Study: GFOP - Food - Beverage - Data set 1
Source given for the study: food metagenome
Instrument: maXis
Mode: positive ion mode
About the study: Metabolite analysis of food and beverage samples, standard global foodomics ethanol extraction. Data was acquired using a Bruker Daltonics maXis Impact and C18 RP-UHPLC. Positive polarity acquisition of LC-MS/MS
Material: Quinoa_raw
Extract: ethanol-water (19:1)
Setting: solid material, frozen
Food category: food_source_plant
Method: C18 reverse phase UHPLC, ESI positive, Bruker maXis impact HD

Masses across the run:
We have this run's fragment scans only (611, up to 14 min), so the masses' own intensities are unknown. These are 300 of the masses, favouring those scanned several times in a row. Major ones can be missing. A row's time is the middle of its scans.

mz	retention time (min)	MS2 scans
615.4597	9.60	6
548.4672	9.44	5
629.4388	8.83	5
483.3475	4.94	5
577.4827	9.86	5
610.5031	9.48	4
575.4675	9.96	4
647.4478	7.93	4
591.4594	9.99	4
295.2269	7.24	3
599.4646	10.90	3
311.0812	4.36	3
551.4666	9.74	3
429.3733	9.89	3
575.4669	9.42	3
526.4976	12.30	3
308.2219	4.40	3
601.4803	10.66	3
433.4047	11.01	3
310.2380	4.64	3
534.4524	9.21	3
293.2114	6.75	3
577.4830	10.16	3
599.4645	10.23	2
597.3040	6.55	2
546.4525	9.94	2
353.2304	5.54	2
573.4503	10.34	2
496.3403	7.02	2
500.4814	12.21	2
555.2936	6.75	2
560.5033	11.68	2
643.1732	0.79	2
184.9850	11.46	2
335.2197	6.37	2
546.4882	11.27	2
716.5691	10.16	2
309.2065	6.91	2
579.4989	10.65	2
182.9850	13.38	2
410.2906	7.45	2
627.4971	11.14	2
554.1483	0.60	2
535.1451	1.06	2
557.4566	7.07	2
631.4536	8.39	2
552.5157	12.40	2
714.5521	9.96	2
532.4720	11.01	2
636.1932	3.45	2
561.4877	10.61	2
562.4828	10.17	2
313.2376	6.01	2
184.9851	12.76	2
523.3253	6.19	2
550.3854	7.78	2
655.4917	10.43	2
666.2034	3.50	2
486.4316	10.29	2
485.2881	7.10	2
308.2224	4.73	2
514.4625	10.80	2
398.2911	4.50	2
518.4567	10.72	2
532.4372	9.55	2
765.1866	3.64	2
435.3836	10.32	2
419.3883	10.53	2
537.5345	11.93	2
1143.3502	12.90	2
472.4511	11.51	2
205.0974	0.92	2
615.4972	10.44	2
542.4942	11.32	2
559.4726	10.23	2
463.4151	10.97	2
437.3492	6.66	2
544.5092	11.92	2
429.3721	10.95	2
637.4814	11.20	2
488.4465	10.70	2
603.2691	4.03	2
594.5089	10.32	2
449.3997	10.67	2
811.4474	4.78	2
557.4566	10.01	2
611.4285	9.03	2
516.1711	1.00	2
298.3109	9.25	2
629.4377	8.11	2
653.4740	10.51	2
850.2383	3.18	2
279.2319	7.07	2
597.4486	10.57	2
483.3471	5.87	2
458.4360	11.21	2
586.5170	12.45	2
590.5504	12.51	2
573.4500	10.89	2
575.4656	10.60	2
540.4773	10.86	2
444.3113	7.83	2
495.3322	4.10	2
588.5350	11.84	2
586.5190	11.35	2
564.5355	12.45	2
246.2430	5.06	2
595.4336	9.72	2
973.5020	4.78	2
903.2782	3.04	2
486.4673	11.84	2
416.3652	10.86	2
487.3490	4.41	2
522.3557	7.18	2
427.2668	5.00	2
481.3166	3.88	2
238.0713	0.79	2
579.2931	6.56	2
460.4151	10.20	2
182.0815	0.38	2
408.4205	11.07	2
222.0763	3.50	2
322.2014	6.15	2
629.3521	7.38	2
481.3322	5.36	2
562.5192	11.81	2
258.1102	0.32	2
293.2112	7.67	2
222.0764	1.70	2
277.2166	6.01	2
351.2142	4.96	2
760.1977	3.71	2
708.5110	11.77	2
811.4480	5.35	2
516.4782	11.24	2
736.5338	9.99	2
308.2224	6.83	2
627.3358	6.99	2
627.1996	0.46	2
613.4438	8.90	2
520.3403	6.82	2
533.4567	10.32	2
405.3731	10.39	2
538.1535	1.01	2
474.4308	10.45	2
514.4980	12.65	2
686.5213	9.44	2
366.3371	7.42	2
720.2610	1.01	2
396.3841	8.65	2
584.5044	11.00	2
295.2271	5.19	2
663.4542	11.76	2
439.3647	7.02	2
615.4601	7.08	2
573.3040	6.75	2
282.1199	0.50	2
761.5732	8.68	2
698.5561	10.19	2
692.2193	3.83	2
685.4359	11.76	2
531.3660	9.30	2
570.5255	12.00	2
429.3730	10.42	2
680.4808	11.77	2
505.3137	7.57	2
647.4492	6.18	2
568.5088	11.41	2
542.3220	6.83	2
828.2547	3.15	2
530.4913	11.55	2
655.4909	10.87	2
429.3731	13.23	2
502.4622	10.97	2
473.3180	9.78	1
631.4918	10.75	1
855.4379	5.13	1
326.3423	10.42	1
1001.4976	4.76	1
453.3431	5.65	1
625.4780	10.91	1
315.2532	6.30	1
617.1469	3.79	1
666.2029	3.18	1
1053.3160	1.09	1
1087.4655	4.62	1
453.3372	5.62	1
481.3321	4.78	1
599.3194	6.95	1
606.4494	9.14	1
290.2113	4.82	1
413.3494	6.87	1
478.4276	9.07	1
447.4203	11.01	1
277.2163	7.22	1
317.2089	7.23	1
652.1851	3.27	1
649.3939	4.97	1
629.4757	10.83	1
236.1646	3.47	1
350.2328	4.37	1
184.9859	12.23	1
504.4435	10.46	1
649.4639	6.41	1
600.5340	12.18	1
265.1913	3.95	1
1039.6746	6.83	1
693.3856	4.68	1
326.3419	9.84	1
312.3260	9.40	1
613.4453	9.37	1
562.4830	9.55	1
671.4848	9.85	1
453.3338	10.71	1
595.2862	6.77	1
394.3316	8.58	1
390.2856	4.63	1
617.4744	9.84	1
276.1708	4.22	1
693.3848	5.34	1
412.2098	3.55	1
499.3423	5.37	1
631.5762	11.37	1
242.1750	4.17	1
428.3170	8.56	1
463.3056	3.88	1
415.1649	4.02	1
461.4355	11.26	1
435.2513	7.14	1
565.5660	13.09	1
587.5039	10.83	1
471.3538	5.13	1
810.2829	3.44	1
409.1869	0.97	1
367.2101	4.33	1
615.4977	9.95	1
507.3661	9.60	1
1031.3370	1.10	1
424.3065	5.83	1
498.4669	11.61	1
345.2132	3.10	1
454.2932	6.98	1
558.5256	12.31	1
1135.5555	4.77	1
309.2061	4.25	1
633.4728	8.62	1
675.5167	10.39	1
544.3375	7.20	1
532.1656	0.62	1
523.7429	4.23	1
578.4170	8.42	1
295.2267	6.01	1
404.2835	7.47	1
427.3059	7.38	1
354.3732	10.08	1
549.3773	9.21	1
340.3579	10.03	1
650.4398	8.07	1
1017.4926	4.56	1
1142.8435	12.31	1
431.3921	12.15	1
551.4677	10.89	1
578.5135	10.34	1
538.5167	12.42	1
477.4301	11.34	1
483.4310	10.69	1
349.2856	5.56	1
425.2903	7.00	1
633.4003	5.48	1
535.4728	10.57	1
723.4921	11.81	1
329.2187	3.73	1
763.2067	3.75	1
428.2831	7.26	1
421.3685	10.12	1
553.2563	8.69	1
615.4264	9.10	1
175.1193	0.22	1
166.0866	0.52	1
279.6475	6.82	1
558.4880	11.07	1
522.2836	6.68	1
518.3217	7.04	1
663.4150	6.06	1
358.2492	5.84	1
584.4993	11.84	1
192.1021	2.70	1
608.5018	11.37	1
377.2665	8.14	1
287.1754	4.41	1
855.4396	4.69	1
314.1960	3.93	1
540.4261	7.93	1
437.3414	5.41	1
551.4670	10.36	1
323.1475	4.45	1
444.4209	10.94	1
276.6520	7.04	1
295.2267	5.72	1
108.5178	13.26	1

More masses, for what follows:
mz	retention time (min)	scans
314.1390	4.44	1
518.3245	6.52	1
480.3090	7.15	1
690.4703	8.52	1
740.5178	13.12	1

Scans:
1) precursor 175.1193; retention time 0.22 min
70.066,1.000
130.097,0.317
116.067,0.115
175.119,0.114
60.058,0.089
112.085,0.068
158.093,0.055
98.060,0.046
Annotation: Level 2: Arginine | C6H14N4O2 | [M+H]+ | C(N)(CCCNC(=N)N)C(=O)O A positional isomer or stereoisomer could give the same spectrum.
Peak formulas, by exact mass: 70.066 C4H8N+ | 98.060 C5H8NO+ | 130.097 C5H12N3O+ | 158.093 C6H12N3O2+ | 175.119 precursor

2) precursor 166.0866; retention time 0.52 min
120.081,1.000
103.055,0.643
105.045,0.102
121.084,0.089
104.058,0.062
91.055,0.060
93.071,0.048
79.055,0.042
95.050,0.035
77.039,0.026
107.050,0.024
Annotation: Putatively Phenylalanine (C9H11NO2, [M+H]+): NC(Cc1ccccc1)C(=O)O.
Peak formulas, by exact mass: 79.055 C6H7+ | 91.055 C7H7+ benzyl/tropylium | 93.071 C7H9+ | 95.050 C6H7O+ | 103.055 C8H7+ | 120.081 C8H10N+ phenylalanine immonium

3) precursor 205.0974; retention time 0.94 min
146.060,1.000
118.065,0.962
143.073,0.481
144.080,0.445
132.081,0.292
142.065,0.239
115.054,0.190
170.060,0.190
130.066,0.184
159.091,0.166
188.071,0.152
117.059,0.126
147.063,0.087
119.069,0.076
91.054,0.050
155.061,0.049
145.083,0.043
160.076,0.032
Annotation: C11H12N2O2, seen as [M+H]+. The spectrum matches Tryptophan, NC(Cc1c[nH]c2ccccc12)C(=O)O (MSI level 2). A positional isomer or stereoisomer could give the same spectrum.
Peak formulas, by exact mass: 91.054 C7H7+ | 115.054 C9H7+ | 118.065 C8H8N+ | 130.066 C9H8N+ indolylmethyl (quinolinium) | 132.081 C9H10N+ | 142.065 C10H8N+ | 143.073 C10H9N+• | 144.080 C10H10N+ | 146.060 C9H8NO+ | 159.091 C10H11N2+ tryptophan immonium | 170.060 C11H8NO+ | 188.071 C11H10NO2+

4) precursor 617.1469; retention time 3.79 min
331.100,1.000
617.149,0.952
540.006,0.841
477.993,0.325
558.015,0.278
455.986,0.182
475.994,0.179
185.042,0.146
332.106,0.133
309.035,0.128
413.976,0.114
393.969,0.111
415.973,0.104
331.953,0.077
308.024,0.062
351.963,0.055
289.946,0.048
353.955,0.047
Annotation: [M+Na]+ of C27H30O15; a weak lead is kaempferol-3-O-rutinoside, CC1OC(OCC2OC(Oc3c(-c4ccc(O)cc4)oc4cc(O)cc(O)c4c3=O)C(O)C(O)C2O)C(O)C(O)C1O or something close to it.

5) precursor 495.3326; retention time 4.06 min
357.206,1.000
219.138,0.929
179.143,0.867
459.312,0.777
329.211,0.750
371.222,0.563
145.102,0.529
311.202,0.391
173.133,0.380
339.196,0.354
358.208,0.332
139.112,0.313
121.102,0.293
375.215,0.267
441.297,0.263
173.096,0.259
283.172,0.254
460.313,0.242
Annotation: [M+H]+ of C28H46O7; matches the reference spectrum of CC(CC(O)C(C)(O)C1CCC2(O)C3=C(CCC12C)C1(C)CC(O)C(O)CC1C(=O)C3)C(C)(C)O.
Peak formulas, by exact mass: 139.112 C9H15O+ | 145.102 C11H13+ | 173.096 C12H13O+ | 173.133 C13H17+ | 179.143 C12H19O+ | 219.138 C14H19O2+ | 459.312 C28H43O5+

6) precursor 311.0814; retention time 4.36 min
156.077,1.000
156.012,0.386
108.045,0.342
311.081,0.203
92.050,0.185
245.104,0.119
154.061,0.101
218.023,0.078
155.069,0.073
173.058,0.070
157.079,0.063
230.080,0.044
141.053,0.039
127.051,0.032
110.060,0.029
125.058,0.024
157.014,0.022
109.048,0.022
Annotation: [M+H]+ of C12H14N4O4S, probably Sulfadimethoxine, COc1cc(NS(=O)(=O)c2ccc(N)cc2)nc(OC)n1. (p = 0.79).
Peak formulas, by exact mass: 92.050 C6H6N+ | 108.045 C6H6NO+ | 154.061 C6H8N3O2+ | 156.012 C6H6NO2S+ | 156.077 C6H10N3O2+ | 218.023 C6H8N3O4S+ | 245.104 C12H13N4O2+ | 311.081 precursor
Chance of each structure for C12H14N4O4S [M+H]+: Sulfadimethoxine, COc1cc(NS(=O)(=O)c2ccc(N)cc2)nc(OC)n1: 79% | sulphamoprine, COc1cc(OC)nc(NS(=O)(=O)c2ccc(N)cc2)n1: 9% | Sulfadoxine, COc1ncnc(NS(=O)(=O)c2ccc(N)cc2)c1OC: 5% | other: 7%

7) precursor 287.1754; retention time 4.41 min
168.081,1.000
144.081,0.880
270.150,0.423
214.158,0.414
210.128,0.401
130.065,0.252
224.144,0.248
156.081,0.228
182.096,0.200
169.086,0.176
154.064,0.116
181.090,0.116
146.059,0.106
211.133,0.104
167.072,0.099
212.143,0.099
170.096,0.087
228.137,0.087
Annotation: [M+H]+ of C17H22N2O2; a weak lead is CCCCCC1NC(C(=O)O)Cc2c1[nH]c1ccccc21 or something close to it. (p = 0.51).
Peak formulas, by exact mass: 130.065 C9H8N+ | 144.081 C10H10N+ | 154.064 C11H8N+ | 156.081 C11H10N+ | 168.081 C12H10N+ | 170.096 C12H12N+ | 182.096 C13H12N+ | 210.128 C15H16N+ | 212.143 C15H18N+ | 214.158 C15H20N+ | 224.144 C16H18N+
Chance of each structure for C17H22N2O2 [M+H]+: CCCCCC1NC(C(=O)O)Cc2c1[nH]c1ccccc21: 39% | other: 61%

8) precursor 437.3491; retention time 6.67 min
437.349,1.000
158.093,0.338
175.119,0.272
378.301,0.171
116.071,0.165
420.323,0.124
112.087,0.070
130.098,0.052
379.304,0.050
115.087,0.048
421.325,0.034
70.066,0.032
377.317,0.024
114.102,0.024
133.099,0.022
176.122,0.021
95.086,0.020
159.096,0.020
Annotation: Tentatively the lipid FA 18:2 amide of arginine (C24H44N4O3, [M+H]+). (p = 0.51).
Peak formulas, by exact mass: 70.066 C4H8N+ | 95.086 C7H11+ | 112.087 C5H10N3+ | 114.102 C5H12N3+ | 115.087 C5H11N2O+ | 116.071 C5H10NO2+ | 130.098 C5H12N3O+ | 158.093 C6H12N3O2+ | 175.119 C6H15N4O2+ | 377.317 C23H41N2O2+ | 378.301 C23H40NO3+ | 420.323 C24H42N3O3+ | 437.349 precursor

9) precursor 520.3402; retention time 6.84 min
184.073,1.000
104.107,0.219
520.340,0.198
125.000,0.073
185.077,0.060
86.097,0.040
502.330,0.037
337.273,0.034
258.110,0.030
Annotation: Fragments are those of a lysophosphatidylcholine. Mass fits LPC 18:2, C26H50NO7P, as [M+H]+. Double-bond position and branching are not determined.
Peak formulas, by exact mass: 104.107 C5H14NO+ | 125.000 C2H6O4P+ | 184.073 C5H15NO4P+ | 520.340 precursor

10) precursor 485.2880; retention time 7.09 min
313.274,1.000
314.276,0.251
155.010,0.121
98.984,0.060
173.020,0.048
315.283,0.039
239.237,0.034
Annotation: Lipid LPG 16:0 (C22H45O9P, [M+H]+), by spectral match. The spectrum gives chain length, not branching or attachment site.
Peak formulas, by exact mass: 155.010 C3H8O5P+ | 239.237 C16H31O+ | 313.274 C19H37O3+

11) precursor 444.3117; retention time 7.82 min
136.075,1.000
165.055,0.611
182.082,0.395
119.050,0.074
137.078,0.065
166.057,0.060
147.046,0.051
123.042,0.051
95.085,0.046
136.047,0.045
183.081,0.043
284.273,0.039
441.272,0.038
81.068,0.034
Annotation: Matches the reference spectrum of FA 18:2 amide of tyrosine: C27H41NO4, ion [M+H]+.
Peak formulas, by exact mass: 95.085 C7H11+ | 119.050 C8H7O+ | 136.075 C8H10NO+ | 165.055 C9H9O3+ | 182.082 C9H12NO3+ | 183.081 C13H11O+

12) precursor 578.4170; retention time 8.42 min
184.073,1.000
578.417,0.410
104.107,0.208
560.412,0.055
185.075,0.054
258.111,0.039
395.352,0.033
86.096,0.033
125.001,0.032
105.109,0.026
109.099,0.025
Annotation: LPC 22:1, C30H60NO7P, [M+H]+; lysophosphatidylcholine by its class-specific fragments. The chain is known only by its carbons and double bonds.
Peak formulas, by exact mass: 104.107 C5H14NO+ | 184.073 C5H15NO4P+ | 578.417 precursor

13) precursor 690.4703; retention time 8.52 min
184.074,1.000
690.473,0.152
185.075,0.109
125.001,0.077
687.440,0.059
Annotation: Tentatively the lipid PC 28:2;O (C36H68NO9P, [M+H]+). (p = 0.76).
Peak formulas, by exact mass: 184.074 C5H15NO4P+ | 690.473 precursor

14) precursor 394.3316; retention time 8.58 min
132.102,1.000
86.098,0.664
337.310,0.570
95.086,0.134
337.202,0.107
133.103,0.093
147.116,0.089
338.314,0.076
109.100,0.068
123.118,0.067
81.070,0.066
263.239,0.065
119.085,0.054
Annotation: Tentatively the lipid FA 18:2 amide of leucine (C24H43NO3, [M+H]+). A better scan would help confirm this. (p = 0.61).
Peak formulas, by exact mass: 81.070 C6H9+ | 95.086 C7H11+ | 119.085 C9H11+ | 123.118 C9H15+ | 132.102 C6H14NO2+ | 337.310 C22H41O2+

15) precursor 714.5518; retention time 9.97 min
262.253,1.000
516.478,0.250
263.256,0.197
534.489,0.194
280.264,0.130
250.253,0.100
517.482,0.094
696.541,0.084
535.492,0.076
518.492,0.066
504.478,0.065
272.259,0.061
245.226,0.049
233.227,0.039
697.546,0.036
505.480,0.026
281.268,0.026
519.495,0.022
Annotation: Tentatively the lipid HexCer 34:2;O3 (C40H75NO9, [M+H]+). (p = 0.53).
Peak formulas, by exact mass: 245.226 C18H29+ | 250.253 C17H32N+ | 262.253 C18H32N+ | 272.259 C16H34NO2+ | 280.264 C18H34NO+ | 504.478 C33H62NO2+ | 516.478 C34H62NO2+ | 534.489 C34H64NO3+ | 696.541 C40H74NO8+

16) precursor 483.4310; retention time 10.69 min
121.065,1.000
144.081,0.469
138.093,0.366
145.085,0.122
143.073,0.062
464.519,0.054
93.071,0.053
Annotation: [M+H]+ of C32H54N2O; a weak lead is Tryptamide 482.4, CCCCCCCCCCCCCCCCCCCCCC(=O)NCCc1c[nH]c2ccccc12 or something close to it. (p = 0.59).
Peak formulas, by exact mass: 121.065 C8H9O+ | 144.081 C10H10N+
Chance of each structure for C32H54N2O [M+H]+: Tryptamide 482.4, CCCCCCCCCCCCCCCCCCCCCC(=O)NCCc1c[nH]c2ccccc12: 50% | other: 50%

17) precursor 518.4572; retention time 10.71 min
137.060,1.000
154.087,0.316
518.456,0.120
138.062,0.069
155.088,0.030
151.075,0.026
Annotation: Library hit: CCCCCCCCCCCCCCCCCCCCCCCCC(=O)NCCc1ccc(O)c(O)c1; C33H59NO3; [M+H]+. Branching and double-bond position are not determined by this spectrum.
Peak formulas, by exact mass: 137.060 C8H9O2+ | 154.087 C8H12NO2+ | 518.456 precursor

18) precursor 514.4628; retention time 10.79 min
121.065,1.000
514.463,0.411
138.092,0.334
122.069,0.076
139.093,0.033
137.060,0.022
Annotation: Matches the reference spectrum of FA 26:1 amide of tyramine: C34H59NO2, ion [M+H]+. The chain is known only by its carbons and double bonds.
Peak formulas, by exact mass: 121.065 C8H9O+ | 138.092 C8H12NO+ | 514.463 precursor

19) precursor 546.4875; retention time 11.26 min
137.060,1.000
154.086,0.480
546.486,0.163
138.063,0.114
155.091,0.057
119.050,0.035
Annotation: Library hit: CCCCCCCCCCCCCCCCCCCCCCCCCCC(=O)NCCc1ccc(O)c(O)c1; C35H63NO3; [M+H]+. Chain isomers are possible.
Peak formulas, by exact mass: 119.050 C8H7O+ | 137.060 C8H9O2+ | 154.086 C8H12NO2+ | 546.486 precursor

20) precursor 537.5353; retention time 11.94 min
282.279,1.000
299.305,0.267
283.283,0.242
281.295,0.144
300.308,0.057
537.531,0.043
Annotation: [M+H]+ of C34H68N2O2; a weak lead is N-[2-(hexadecanoylamino)ethyl]hexadecanamide, CCCCCCCCCCCCCCCC(=O)NCCNC(=O)CCCCCCCCCCCCCCC or something close to it. (p = 0.68).
Peak formulas, by exact mass: 281.295 C18H37N2+ | 282.279 C18H36NO+ | 299.305 C18H39N2O+ | 537.531 precursor

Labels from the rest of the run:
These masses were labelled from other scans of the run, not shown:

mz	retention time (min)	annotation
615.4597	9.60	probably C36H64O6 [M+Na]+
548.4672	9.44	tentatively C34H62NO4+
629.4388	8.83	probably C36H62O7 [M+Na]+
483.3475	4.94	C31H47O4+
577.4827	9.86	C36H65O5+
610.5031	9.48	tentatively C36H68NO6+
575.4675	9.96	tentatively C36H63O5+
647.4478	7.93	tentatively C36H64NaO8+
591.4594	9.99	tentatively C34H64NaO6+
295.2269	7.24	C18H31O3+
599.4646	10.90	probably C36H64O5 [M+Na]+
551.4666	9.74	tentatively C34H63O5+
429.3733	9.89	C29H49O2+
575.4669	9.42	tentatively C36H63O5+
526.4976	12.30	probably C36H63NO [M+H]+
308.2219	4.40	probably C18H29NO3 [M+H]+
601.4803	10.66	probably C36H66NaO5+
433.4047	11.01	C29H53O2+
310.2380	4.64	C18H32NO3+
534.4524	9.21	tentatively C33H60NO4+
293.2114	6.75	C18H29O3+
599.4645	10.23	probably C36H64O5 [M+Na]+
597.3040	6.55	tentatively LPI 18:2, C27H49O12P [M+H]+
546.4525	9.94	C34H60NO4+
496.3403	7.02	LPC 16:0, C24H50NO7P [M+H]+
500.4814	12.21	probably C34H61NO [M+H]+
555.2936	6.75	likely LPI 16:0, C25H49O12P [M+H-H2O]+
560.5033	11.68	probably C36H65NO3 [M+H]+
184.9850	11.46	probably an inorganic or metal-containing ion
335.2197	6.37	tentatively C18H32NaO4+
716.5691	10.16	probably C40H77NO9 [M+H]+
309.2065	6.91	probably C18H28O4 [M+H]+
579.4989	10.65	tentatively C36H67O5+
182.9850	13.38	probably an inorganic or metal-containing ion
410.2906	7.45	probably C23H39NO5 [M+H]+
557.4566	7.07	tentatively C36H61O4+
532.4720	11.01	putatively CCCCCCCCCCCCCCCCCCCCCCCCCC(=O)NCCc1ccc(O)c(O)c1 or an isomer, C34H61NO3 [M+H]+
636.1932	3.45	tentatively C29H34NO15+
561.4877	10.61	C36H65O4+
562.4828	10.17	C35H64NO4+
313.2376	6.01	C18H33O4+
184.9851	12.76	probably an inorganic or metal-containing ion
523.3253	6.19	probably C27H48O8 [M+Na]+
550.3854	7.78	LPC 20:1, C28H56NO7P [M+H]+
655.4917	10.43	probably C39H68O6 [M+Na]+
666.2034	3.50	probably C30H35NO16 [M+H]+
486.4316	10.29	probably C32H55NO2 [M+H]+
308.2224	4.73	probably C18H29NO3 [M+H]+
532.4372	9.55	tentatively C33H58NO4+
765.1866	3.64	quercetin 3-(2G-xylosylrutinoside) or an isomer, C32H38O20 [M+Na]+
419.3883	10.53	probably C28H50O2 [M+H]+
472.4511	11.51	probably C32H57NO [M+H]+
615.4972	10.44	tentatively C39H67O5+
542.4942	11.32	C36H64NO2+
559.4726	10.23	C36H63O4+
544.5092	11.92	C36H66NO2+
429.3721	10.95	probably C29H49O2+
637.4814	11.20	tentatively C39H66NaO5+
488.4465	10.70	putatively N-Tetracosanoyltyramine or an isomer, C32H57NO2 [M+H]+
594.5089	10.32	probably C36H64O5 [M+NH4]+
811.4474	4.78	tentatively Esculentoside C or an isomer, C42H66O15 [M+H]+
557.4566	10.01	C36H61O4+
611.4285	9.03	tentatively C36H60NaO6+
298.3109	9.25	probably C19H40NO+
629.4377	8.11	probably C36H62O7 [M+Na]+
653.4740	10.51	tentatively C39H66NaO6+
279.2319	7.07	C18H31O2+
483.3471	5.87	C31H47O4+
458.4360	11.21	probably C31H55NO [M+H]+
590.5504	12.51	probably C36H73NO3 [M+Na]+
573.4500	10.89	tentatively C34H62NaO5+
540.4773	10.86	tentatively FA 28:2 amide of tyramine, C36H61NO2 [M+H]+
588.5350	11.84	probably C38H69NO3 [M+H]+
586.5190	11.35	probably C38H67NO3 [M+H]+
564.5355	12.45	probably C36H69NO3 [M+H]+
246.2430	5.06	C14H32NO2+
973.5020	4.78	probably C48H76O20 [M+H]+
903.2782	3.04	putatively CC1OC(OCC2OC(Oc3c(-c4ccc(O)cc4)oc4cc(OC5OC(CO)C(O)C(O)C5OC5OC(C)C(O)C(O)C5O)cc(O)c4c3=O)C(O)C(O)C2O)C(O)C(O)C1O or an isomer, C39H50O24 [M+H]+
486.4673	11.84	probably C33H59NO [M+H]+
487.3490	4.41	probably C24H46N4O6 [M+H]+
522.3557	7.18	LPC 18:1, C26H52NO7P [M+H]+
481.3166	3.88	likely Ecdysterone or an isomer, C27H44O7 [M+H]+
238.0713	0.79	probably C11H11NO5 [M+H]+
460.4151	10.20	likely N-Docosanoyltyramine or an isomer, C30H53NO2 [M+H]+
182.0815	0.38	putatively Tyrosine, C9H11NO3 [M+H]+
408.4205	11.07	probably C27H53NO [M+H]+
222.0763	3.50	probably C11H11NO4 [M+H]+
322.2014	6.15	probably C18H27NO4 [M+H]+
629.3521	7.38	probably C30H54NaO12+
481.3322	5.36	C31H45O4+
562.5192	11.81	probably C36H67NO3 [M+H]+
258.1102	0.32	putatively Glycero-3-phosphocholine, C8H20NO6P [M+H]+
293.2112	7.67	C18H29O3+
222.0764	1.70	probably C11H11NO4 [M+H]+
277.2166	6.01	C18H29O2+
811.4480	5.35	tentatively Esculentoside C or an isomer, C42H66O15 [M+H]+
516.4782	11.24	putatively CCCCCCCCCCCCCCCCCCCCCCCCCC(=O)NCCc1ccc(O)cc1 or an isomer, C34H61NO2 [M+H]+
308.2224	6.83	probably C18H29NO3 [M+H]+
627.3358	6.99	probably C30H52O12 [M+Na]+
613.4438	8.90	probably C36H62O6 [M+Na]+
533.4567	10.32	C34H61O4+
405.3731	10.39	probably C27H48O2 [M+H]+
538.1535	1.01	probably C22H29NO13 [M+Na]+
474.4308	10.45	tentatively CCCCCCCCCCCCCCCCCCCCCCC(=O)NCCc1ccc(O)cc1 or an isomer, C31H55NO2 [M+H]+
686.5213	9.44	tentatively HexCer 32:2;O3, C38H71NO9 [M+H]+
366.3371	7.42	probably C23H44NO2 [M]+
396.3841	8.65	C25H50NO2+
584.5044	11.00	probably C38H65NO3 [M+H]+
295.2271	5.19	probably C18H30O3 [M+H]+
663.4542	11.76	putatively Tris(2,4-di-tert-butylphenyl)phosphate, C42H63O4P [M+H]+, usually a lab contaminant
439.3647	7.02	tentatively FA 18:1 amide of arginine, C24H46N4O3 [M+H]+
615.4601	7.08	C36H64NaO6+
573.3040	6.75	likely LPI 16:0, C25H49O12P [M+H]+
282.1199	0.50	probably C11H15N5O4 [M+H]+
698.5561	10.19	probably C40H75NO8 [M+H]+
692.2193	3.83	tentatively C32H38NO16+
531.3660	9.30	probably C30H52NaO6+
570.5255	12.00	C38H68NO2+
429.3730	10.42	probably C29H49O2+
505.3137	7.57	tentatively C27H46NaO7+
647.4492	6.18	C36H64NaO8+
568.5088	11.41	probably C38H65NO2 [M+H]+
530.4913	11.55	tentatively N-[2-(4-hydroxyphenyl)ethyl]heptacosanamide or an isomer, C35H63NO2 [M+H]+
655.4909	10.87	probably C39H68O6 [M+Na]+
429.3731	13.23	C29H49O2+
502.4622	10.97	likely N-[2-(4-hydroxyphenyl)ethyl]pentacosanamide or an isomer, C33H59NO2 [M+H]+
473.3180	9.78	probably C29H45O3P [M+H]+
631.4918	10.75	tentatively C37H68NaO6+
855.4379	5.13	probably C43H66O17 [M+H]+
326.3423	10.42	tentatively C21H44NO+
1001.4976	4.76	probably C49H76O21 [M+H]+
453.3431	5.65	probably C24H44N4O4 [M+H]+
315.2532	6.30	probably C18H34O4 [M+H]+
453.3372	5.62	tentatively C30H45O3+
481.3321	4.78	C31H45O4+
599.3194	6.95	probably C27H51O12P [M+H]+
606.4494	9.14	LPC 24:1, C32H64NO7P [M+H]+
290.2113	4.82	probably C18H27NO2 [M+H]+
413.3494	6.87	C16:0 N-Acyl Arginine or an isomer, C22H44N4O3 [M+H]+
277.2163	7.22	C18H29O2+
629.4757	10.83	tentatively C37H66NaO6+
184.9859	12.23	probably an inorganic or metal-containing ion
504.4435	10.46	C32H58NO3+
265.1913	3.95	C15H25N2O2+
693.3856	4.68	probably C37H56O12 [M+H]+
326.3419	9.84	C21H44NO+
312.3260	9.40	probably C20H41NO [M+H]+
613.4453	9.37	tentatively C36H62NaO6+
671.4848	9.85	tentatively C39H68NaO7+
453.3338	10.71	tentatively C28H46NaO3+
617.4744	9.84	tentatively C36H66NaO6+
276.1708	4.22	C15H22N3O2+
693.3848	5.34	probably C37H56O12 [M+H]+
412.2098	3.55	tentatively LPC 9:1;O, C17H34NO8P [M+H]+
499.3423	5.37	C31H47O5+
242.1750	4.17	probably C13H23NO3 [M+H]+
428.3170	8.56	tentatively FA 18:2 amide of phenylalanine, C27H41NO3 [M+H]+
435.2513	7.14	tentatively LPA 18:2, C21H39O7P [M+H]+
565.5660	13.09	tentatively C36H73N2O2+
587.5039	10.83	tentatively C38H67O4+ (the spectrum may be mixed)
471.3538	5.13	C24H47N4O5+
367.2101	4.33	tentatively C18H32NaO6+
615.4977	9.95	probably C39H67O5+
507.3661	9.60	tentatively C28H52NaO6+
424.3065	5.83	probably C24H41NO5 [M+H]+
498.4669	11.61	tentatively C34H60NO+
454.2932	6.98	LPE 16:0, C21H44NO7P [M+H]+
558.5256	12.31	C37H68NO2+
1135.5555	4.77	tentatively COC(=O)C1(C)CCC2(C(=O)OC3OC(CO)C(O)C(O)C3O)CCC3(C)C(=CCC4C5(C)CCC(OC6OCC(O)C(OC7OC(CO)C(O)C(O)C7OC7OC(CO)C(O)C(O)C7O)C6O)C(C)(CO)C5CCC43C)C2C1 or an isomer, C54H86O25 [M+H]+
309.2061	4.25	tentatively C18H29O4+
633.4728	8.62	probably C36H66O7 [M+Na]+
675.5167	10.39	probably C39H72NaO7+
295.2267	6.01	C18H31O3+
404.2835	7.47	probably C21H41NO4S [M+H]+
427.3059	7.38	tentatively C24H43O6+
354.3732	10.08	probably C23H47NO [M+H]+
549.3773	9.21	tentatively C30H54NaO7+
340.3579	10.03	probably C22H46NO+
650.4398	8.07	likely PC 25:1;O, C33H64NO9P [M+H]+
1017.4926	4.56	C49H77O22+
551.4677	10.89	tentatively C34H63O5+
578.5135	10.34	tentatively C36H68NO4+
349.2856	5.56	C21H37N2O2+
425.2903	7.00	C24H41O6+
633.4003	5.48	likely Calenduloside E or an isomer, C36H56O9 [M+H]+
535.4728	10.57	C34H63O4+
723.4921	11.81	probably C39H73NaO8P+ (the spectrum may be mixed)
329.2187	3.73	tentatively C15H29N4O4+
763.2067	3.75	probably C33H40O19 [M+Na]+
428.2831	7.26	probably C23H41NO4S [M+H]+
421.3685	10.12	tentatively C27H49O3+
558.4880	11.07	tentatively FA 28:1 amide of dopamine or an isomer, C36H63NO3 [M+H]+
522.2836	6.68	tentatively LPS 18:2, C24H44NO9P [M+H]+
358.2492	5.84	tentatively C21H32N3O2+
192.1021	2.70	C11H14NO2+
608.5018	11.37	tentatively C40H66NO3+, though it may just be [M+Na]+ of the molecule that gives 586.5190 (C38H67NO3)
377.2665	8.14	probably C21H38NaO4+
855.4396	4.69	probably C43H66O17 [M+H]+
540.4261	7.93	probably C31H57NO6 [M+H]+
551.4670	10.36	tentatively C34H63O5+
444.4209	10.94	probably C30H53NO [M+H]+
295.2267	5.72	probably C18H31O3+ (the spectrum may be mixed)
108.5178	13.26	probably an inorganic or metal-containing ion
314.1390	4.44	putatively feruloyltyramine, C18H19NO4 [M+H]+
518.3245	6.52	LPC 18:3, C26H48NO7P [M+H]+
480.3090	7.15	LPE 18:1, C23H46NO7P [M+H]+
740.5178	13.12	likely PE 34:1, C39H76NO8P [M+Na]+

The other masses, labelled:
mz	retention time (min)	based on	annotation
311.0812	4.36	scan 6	likely Sulfadimethoxine, C12H14N4O4S [M+H]+, often an added standard
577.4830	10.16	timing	probably [M+H]+ of the molecule that gives 599.4645 (C36H64O5)
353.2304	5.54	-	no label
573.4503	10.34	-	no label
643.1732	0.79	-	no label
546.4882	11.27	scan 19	putatively CCCCCCCCCCCCCCCCCCCCCCCCCCC(=O)NCCc1ccc(O)c(O)c1 or an isomer, C35H63NO3 [M+H]+
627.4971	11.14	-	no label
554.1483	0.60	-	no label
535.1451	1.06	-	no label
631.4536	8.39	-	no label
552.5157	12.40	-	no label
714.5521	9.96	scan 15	tentatively HexCer 34:2;O3, C40H75NO9 [M+H]+
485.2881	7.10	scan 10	putatively LPG 16:0, C22H45O9P [M+H]+
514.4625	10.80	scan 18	putatively FA 26:1 amide of tyramine, C34H59NO2 [M+H]+
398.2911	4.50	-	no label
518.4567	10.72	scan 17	putatively CCCCCCCCCCCCCCCCCCCCCCCCC(=O)NCCc1ccc(O)c(O)c1 or an isomer, C33H59NO3 [M+H]+
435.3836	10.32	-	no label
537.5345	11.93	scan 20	tentatively N-[2-(hexadecanoylamino)ethyl]hexadecanamide or an isomer, C34H68N2O2 [M+H]+, usually a lab contaminant
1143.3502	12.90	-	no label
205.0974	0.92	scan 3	putatively Tryptophan, C11H12N2O2 [M+H]+
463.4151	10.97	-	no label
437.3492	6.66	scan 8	tentatively FA 18:2 amide of arginine, C24H44N4O3 [M+H]+
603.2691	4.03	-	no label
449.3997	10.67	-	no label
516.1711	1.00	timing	probably [M+H]+ of the molecule that gives 538.1535 (C22H29NO13)
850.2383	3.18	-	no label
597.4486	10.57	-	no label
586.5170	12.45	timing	probably [M+Na]+ of the molecule that gives 564.5355 (C36H69NO3)
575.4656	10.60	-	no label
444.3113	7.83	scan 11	putatively FA 18:2 amide of tyrosine, C27H41NO4 [M+H]+
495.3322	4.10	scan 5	putatively CC(CC(O)C(C)(O)C1CCC2(O)C3=C(CCC12C)C1(C)CC(O)C(O)CC1C(=O)C3)C(C)(C)O, C28H46O7 [M+H]+
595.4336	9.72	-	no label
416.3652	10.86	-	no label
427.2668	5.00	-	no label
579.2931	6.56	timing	probably [M+H-H2O]+ of the molecule that gives 597.3040 (tentatively LPI 18:2)
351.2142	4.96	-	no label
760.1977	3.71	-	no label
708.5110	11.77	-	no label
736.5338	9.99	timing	probably [M+Na]+ of the molecule that gives 714.5521 (tentatively HexCer 34:2;O3)
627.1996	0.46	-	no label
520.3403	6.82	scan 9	LPC 18:2, C26H50NO7P [M+H]+
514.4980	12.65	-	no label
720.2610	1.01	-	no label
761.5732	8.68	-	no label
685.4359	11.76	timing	probably [M+Na]+ of the molecule that gives 663.4542 (putatively Tris(2,4-di-tert-butylphenyl)phosphate), usually a lab contaminant
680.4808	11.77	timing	probably [M+NH4]+ of the molecule that gives 663.4542 (putatively Tris(2,4-di-tert-butylphenyl)phosphate), usually a lab contaminant
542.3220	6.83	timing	probably [M+Na]+ of the molecule that gives 520.3403 (LPC 18:2)
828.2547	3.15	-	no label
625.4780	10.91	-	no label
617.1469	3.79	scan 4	tentatively kaempferol-3-O-rutinoside or an isomer, C27H30O15 [M+Na]+
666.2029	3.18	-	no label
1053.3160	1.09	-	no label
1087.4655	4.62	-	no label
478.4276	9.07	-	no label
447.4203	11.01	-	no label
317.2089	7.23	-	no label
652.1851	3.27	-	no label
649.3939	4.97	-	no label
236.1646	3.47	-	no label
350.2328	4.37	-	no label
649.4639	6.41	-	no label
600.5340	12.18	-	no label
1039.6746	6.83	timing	probably [2M+H]+ of the molecule that gives 520.3403 (LPC 18:2)
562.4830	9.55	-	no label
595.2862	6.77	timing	probably [M+Na]+ of the molecule that gives 573.3040 (likely LPI 16:0)
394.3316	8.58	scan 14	tentatively FA 18:2 amide of leucine, C24H43NO3 [M+H]+
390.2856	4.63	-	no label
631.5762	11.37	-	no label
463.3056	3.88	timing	probably [M+H-H2O]+ of the molecule that gives 481.3166 (likely Ecdysterone or an isomer)
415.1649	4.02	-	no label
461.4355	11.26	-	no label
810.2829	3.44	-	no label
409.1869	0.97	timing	probably [2M+H]+ of the molecule that gives 205.0974 (putatively Tryptophan)
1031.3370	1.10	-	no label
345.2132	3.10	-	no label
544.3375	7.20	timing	probably [M+Na]+ of the molecule that gives 522.3557 (LPC 18:1)
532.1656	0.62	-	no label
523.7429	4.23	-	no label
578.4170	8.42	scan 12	LPC 22:1, C30H60NO7P [M+H]+
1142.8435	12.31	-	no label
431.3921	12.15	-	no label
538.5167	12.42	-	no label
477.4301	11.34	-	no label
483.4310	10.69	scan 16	tentatively Tryptamide 482.4 or an isomer, C32H54N2O [M+H]+
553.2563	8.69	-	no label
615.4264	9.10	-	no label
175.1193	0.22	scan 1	putatively Arginine, C6H14N4O2 [M+H]+
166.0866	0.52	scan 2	putatively Phenylalanine, C9H11NO2 [M+H]+
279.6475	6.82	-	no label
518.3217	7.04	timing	probably [M+Na]+ of the molecule that gives 496.3403 (LPC 16:0)
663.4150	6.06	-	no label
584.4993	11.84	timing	probably [M+Na]+ of the molecule that gives 562.5192 (C36H67NO3)
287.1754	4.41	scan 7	tentatively CCCCCC1NC(C(=O)O)Cc2c1[nH]c1ccccc21 or an isomer, C17H22N2O2 [M+H]+
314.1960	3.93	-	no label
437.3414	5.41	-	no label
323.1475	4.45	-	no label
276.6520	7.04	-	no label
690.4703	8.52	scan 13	tentatively PC 28:2;O, C36H68NO9P [M+H]+

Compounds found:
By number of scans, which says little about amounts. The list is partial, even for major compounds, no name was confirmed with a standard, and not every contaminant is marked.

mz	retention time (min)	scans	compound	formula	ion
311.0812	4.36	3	likely Sulfadimethoxine, often an added standard	C12H14N4O4S	[M+H]+
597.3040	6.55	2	tentatively LPI 18:2	C27H49O12P	[M+H]+
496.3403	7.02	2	LPC 16:0	C24H50NO7P	[M+H]+
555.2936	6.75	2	likely LPI 16:0	C25H49O12P	[M+H-H2O]+
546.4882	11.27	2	putatively CCCCCCCCCCCCCCCCCCCCCCCCCCC(=O)NCCc1ccc(O)c(O)c1 or an isomer	C35H63NO3	[M+H]+
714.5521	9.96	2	tentatively HexCer 34:2;O3	C40H75NO9	[M+H]+
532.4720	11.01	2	putatively CCCCCCCCCCCCCCCCCCCCCCCCCC(=O)NCCc1ccc(O)c(O)c1 or an isomer	C34H61NO3	[M+H]+
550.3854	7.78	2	LPC 20:1	C28H56NO7P	[M+H]+
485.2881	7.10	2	putatively LPG 16:0	C22H45O9P	[M+H]+
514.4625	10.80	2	putatively FA 26:1 amide of tyramine	C34H59NO2	[M+H]+
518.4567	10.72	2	putatively CCCCCCCCCCCCCCCCCCCCCCCCC(=O)NCCc1ccc(O)c(O)c1 or an isomer	C33H59NO3	[M+H]+
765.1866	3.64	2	quercetin 3-(2G-xylosylrutinoside) or an isomer	C32H38O20	[M+Na]+
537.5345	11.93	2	tentatively N-[2-(hexadecanoylamino)ethyl]hexadecanamide or an isomer, usually a lab contaminant	C34H68N2O2	[M+H]+
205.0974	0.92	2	putatively Tryptophan	C11H12N2O2	[M+H]+
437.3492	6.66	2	tentatively FA 18:2 amide of arginine	C24H44N4O3	[M+H]+
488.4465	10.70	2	putatively N-Tetracosanoyltyramine or an isomer	C32H57NO2	[M+H]+
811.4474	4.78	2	tentatively Esculentoside C or an isomer	C42H66O15	[M+H]+
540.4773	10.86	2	tentatively FA 28:2 amide of tyramine	C36H61NO2	[M+H]+
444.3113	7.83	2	putatively FA 18:2 amide of tyrosine	C27H41NO4	[M+H]+
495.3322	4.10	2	putatively CC(CC(O)C(C)(O)C1CCC2(O)C3=C(CCC12C)C1(C)CC(O)C(O)CC1C(=O)C3)C(C)(C)O	C28H46O7	[M+H]+
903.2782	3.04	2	putatively CC1OC(OCC2OC(Oc3c(-c4ccc(O)cc4)oc4cc(OC5OC(CO)C(O)C(O)C5OC5OC(C)C(O)C(O)C5O)cc(O)c4c3=O)C(O)C(O)C2O)C(O)C(O)C1O or an isomer	C39H50O24	[M+H]+
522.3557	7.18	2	LPC 18:1	C26H52NO7P	[M+H]+
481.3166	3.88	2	likely Ecdysterone or an isomer	C27H44O7	[M+H]+
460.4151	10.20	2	likely N-Docosanoyltyramine or an isomer	C30H53NO2	[M+H]+
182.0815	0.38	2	putatively Tyrosine	C9H11NO3	[M+H]+
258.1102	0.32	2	putatively Glycero-3-phosphocholine	C8H20NO6P	[M+H]+
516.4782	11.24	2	putatively CCCCCCCCCCCCCCCCCCCCCCCCCC(=O)NCCc1ccc(O)cc1 or an isomer	C34H61NO2	[M+H]+
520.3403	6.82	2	LPC 18:2	C26H50NO7P	[M+H]+
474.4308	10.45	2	tentatively CCCCCCCCCCCCCCCCCCCCCCC(=O)NCCc1ccc(O)cc1 or an isomer	C31H55NO2	[M+H]+
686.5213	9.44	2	tentatively HexCer 32:2;O3	C38H71NO9	[M+H]+
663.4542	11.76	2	putatively Tris(2,4-di-tert-butylphenyl)phosphate, usually a lab contaminant	C42H63O4P	[M+H]+
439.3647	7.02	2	tentatively FA 18:1 amide of arginine	C24H46N4O3	[M+H]+
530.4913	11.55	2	tentatively N-[2-(4-hydroxyphenyl)ethyl]heptacosanamide or an isomer	C35H63NO2	[M+H]+
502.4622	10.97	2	likely N-[2-(4-hydroxyphenyl)ethyl]pentacosanamide or an isomer	C33H59NO2	[M+H]+
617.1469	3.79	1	tentatively kaempferol-3-O-rutinoside or an isomer	C27H30O15	[M+Na]+
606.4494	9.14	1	LPC 24:1	C32H64NO7P	[M+H]+
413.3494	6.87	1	C16:0 N-Acyl Arginine or an isomer	C22H44N4O3	[M+H]+
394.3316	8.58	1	tentatively FA 18:2 amide of leucine	C24H43NO3	[M+H]+
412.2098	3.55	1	tentatively LPC 9:1;O	C17H34NO8P	[M+H]+
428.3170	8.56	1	tentatively FA 18:2 amide of phenylalanine	C27H41NO3	[M+H]+
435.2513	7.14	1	tentatively LPA 18:2	C21H39O7P	[M+H]+
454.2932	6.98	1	LPE 16:0	C21H44NO7P	[M+H]+
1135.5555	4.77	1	tentatively COC(=O)C1(C)CCC2(C(=O)OC3OC(CO)C(O)C(O)C3O)CCC3(C)C(=CCC4C5(C)CCC(OC6OCC(O)C(OC7OC(CO)C(O)C(O)C7OC7OC(CO)C(O)C(O)C7O)C6O)C(C)(CO)C5CCC43C)C2C1 or an isomer	C54H86O25	[M+H]+
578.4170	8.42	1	LPC 22:1	C30H60NO7P	[M+H]+
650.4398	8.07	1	likely PC 25:1;O	C33H64NO9P	[M+H]+
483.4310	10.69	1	tentatively Tryptamide 482.4 or an isomer	C32H54N2O	[M+H]+
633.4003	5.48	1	likely Calenduloside E or an isomer	C36H56O9	[M+H]+
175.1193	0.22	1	putatively Arginine	C6H14N4O2	[M+H]+
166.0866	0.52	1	putatively Phenylalanine	C9H11NO2	[M+H]+
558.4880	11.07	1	tentatively FA 28:1 amide of dopamine or an isomer	C36H63NO3	[M+H]+
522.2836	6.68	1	tentatively LPS 18:2	C24H44NO9P	[M+H]+
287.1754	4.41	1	tentatively CCCCCC1NC(C(=O)O)Cc2c1[nH]c1ccccc21 or an isomer	C17H22N2O2	[M+H]+
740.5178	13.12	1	likely PE 34:1	C39H76NO8P	[M+Na]+
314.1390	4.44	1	putatively feruloyltyramine	C18H19NO4	[M+H]+
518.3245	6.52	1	LPC 18:3	C26H48NO7P	[M+H]+
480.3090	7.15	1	LPE 18:1	C23H46NO7P	[M+H]+
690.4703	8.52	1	tentatively PC 28:2;O	C36H68NO9P	[M+H]+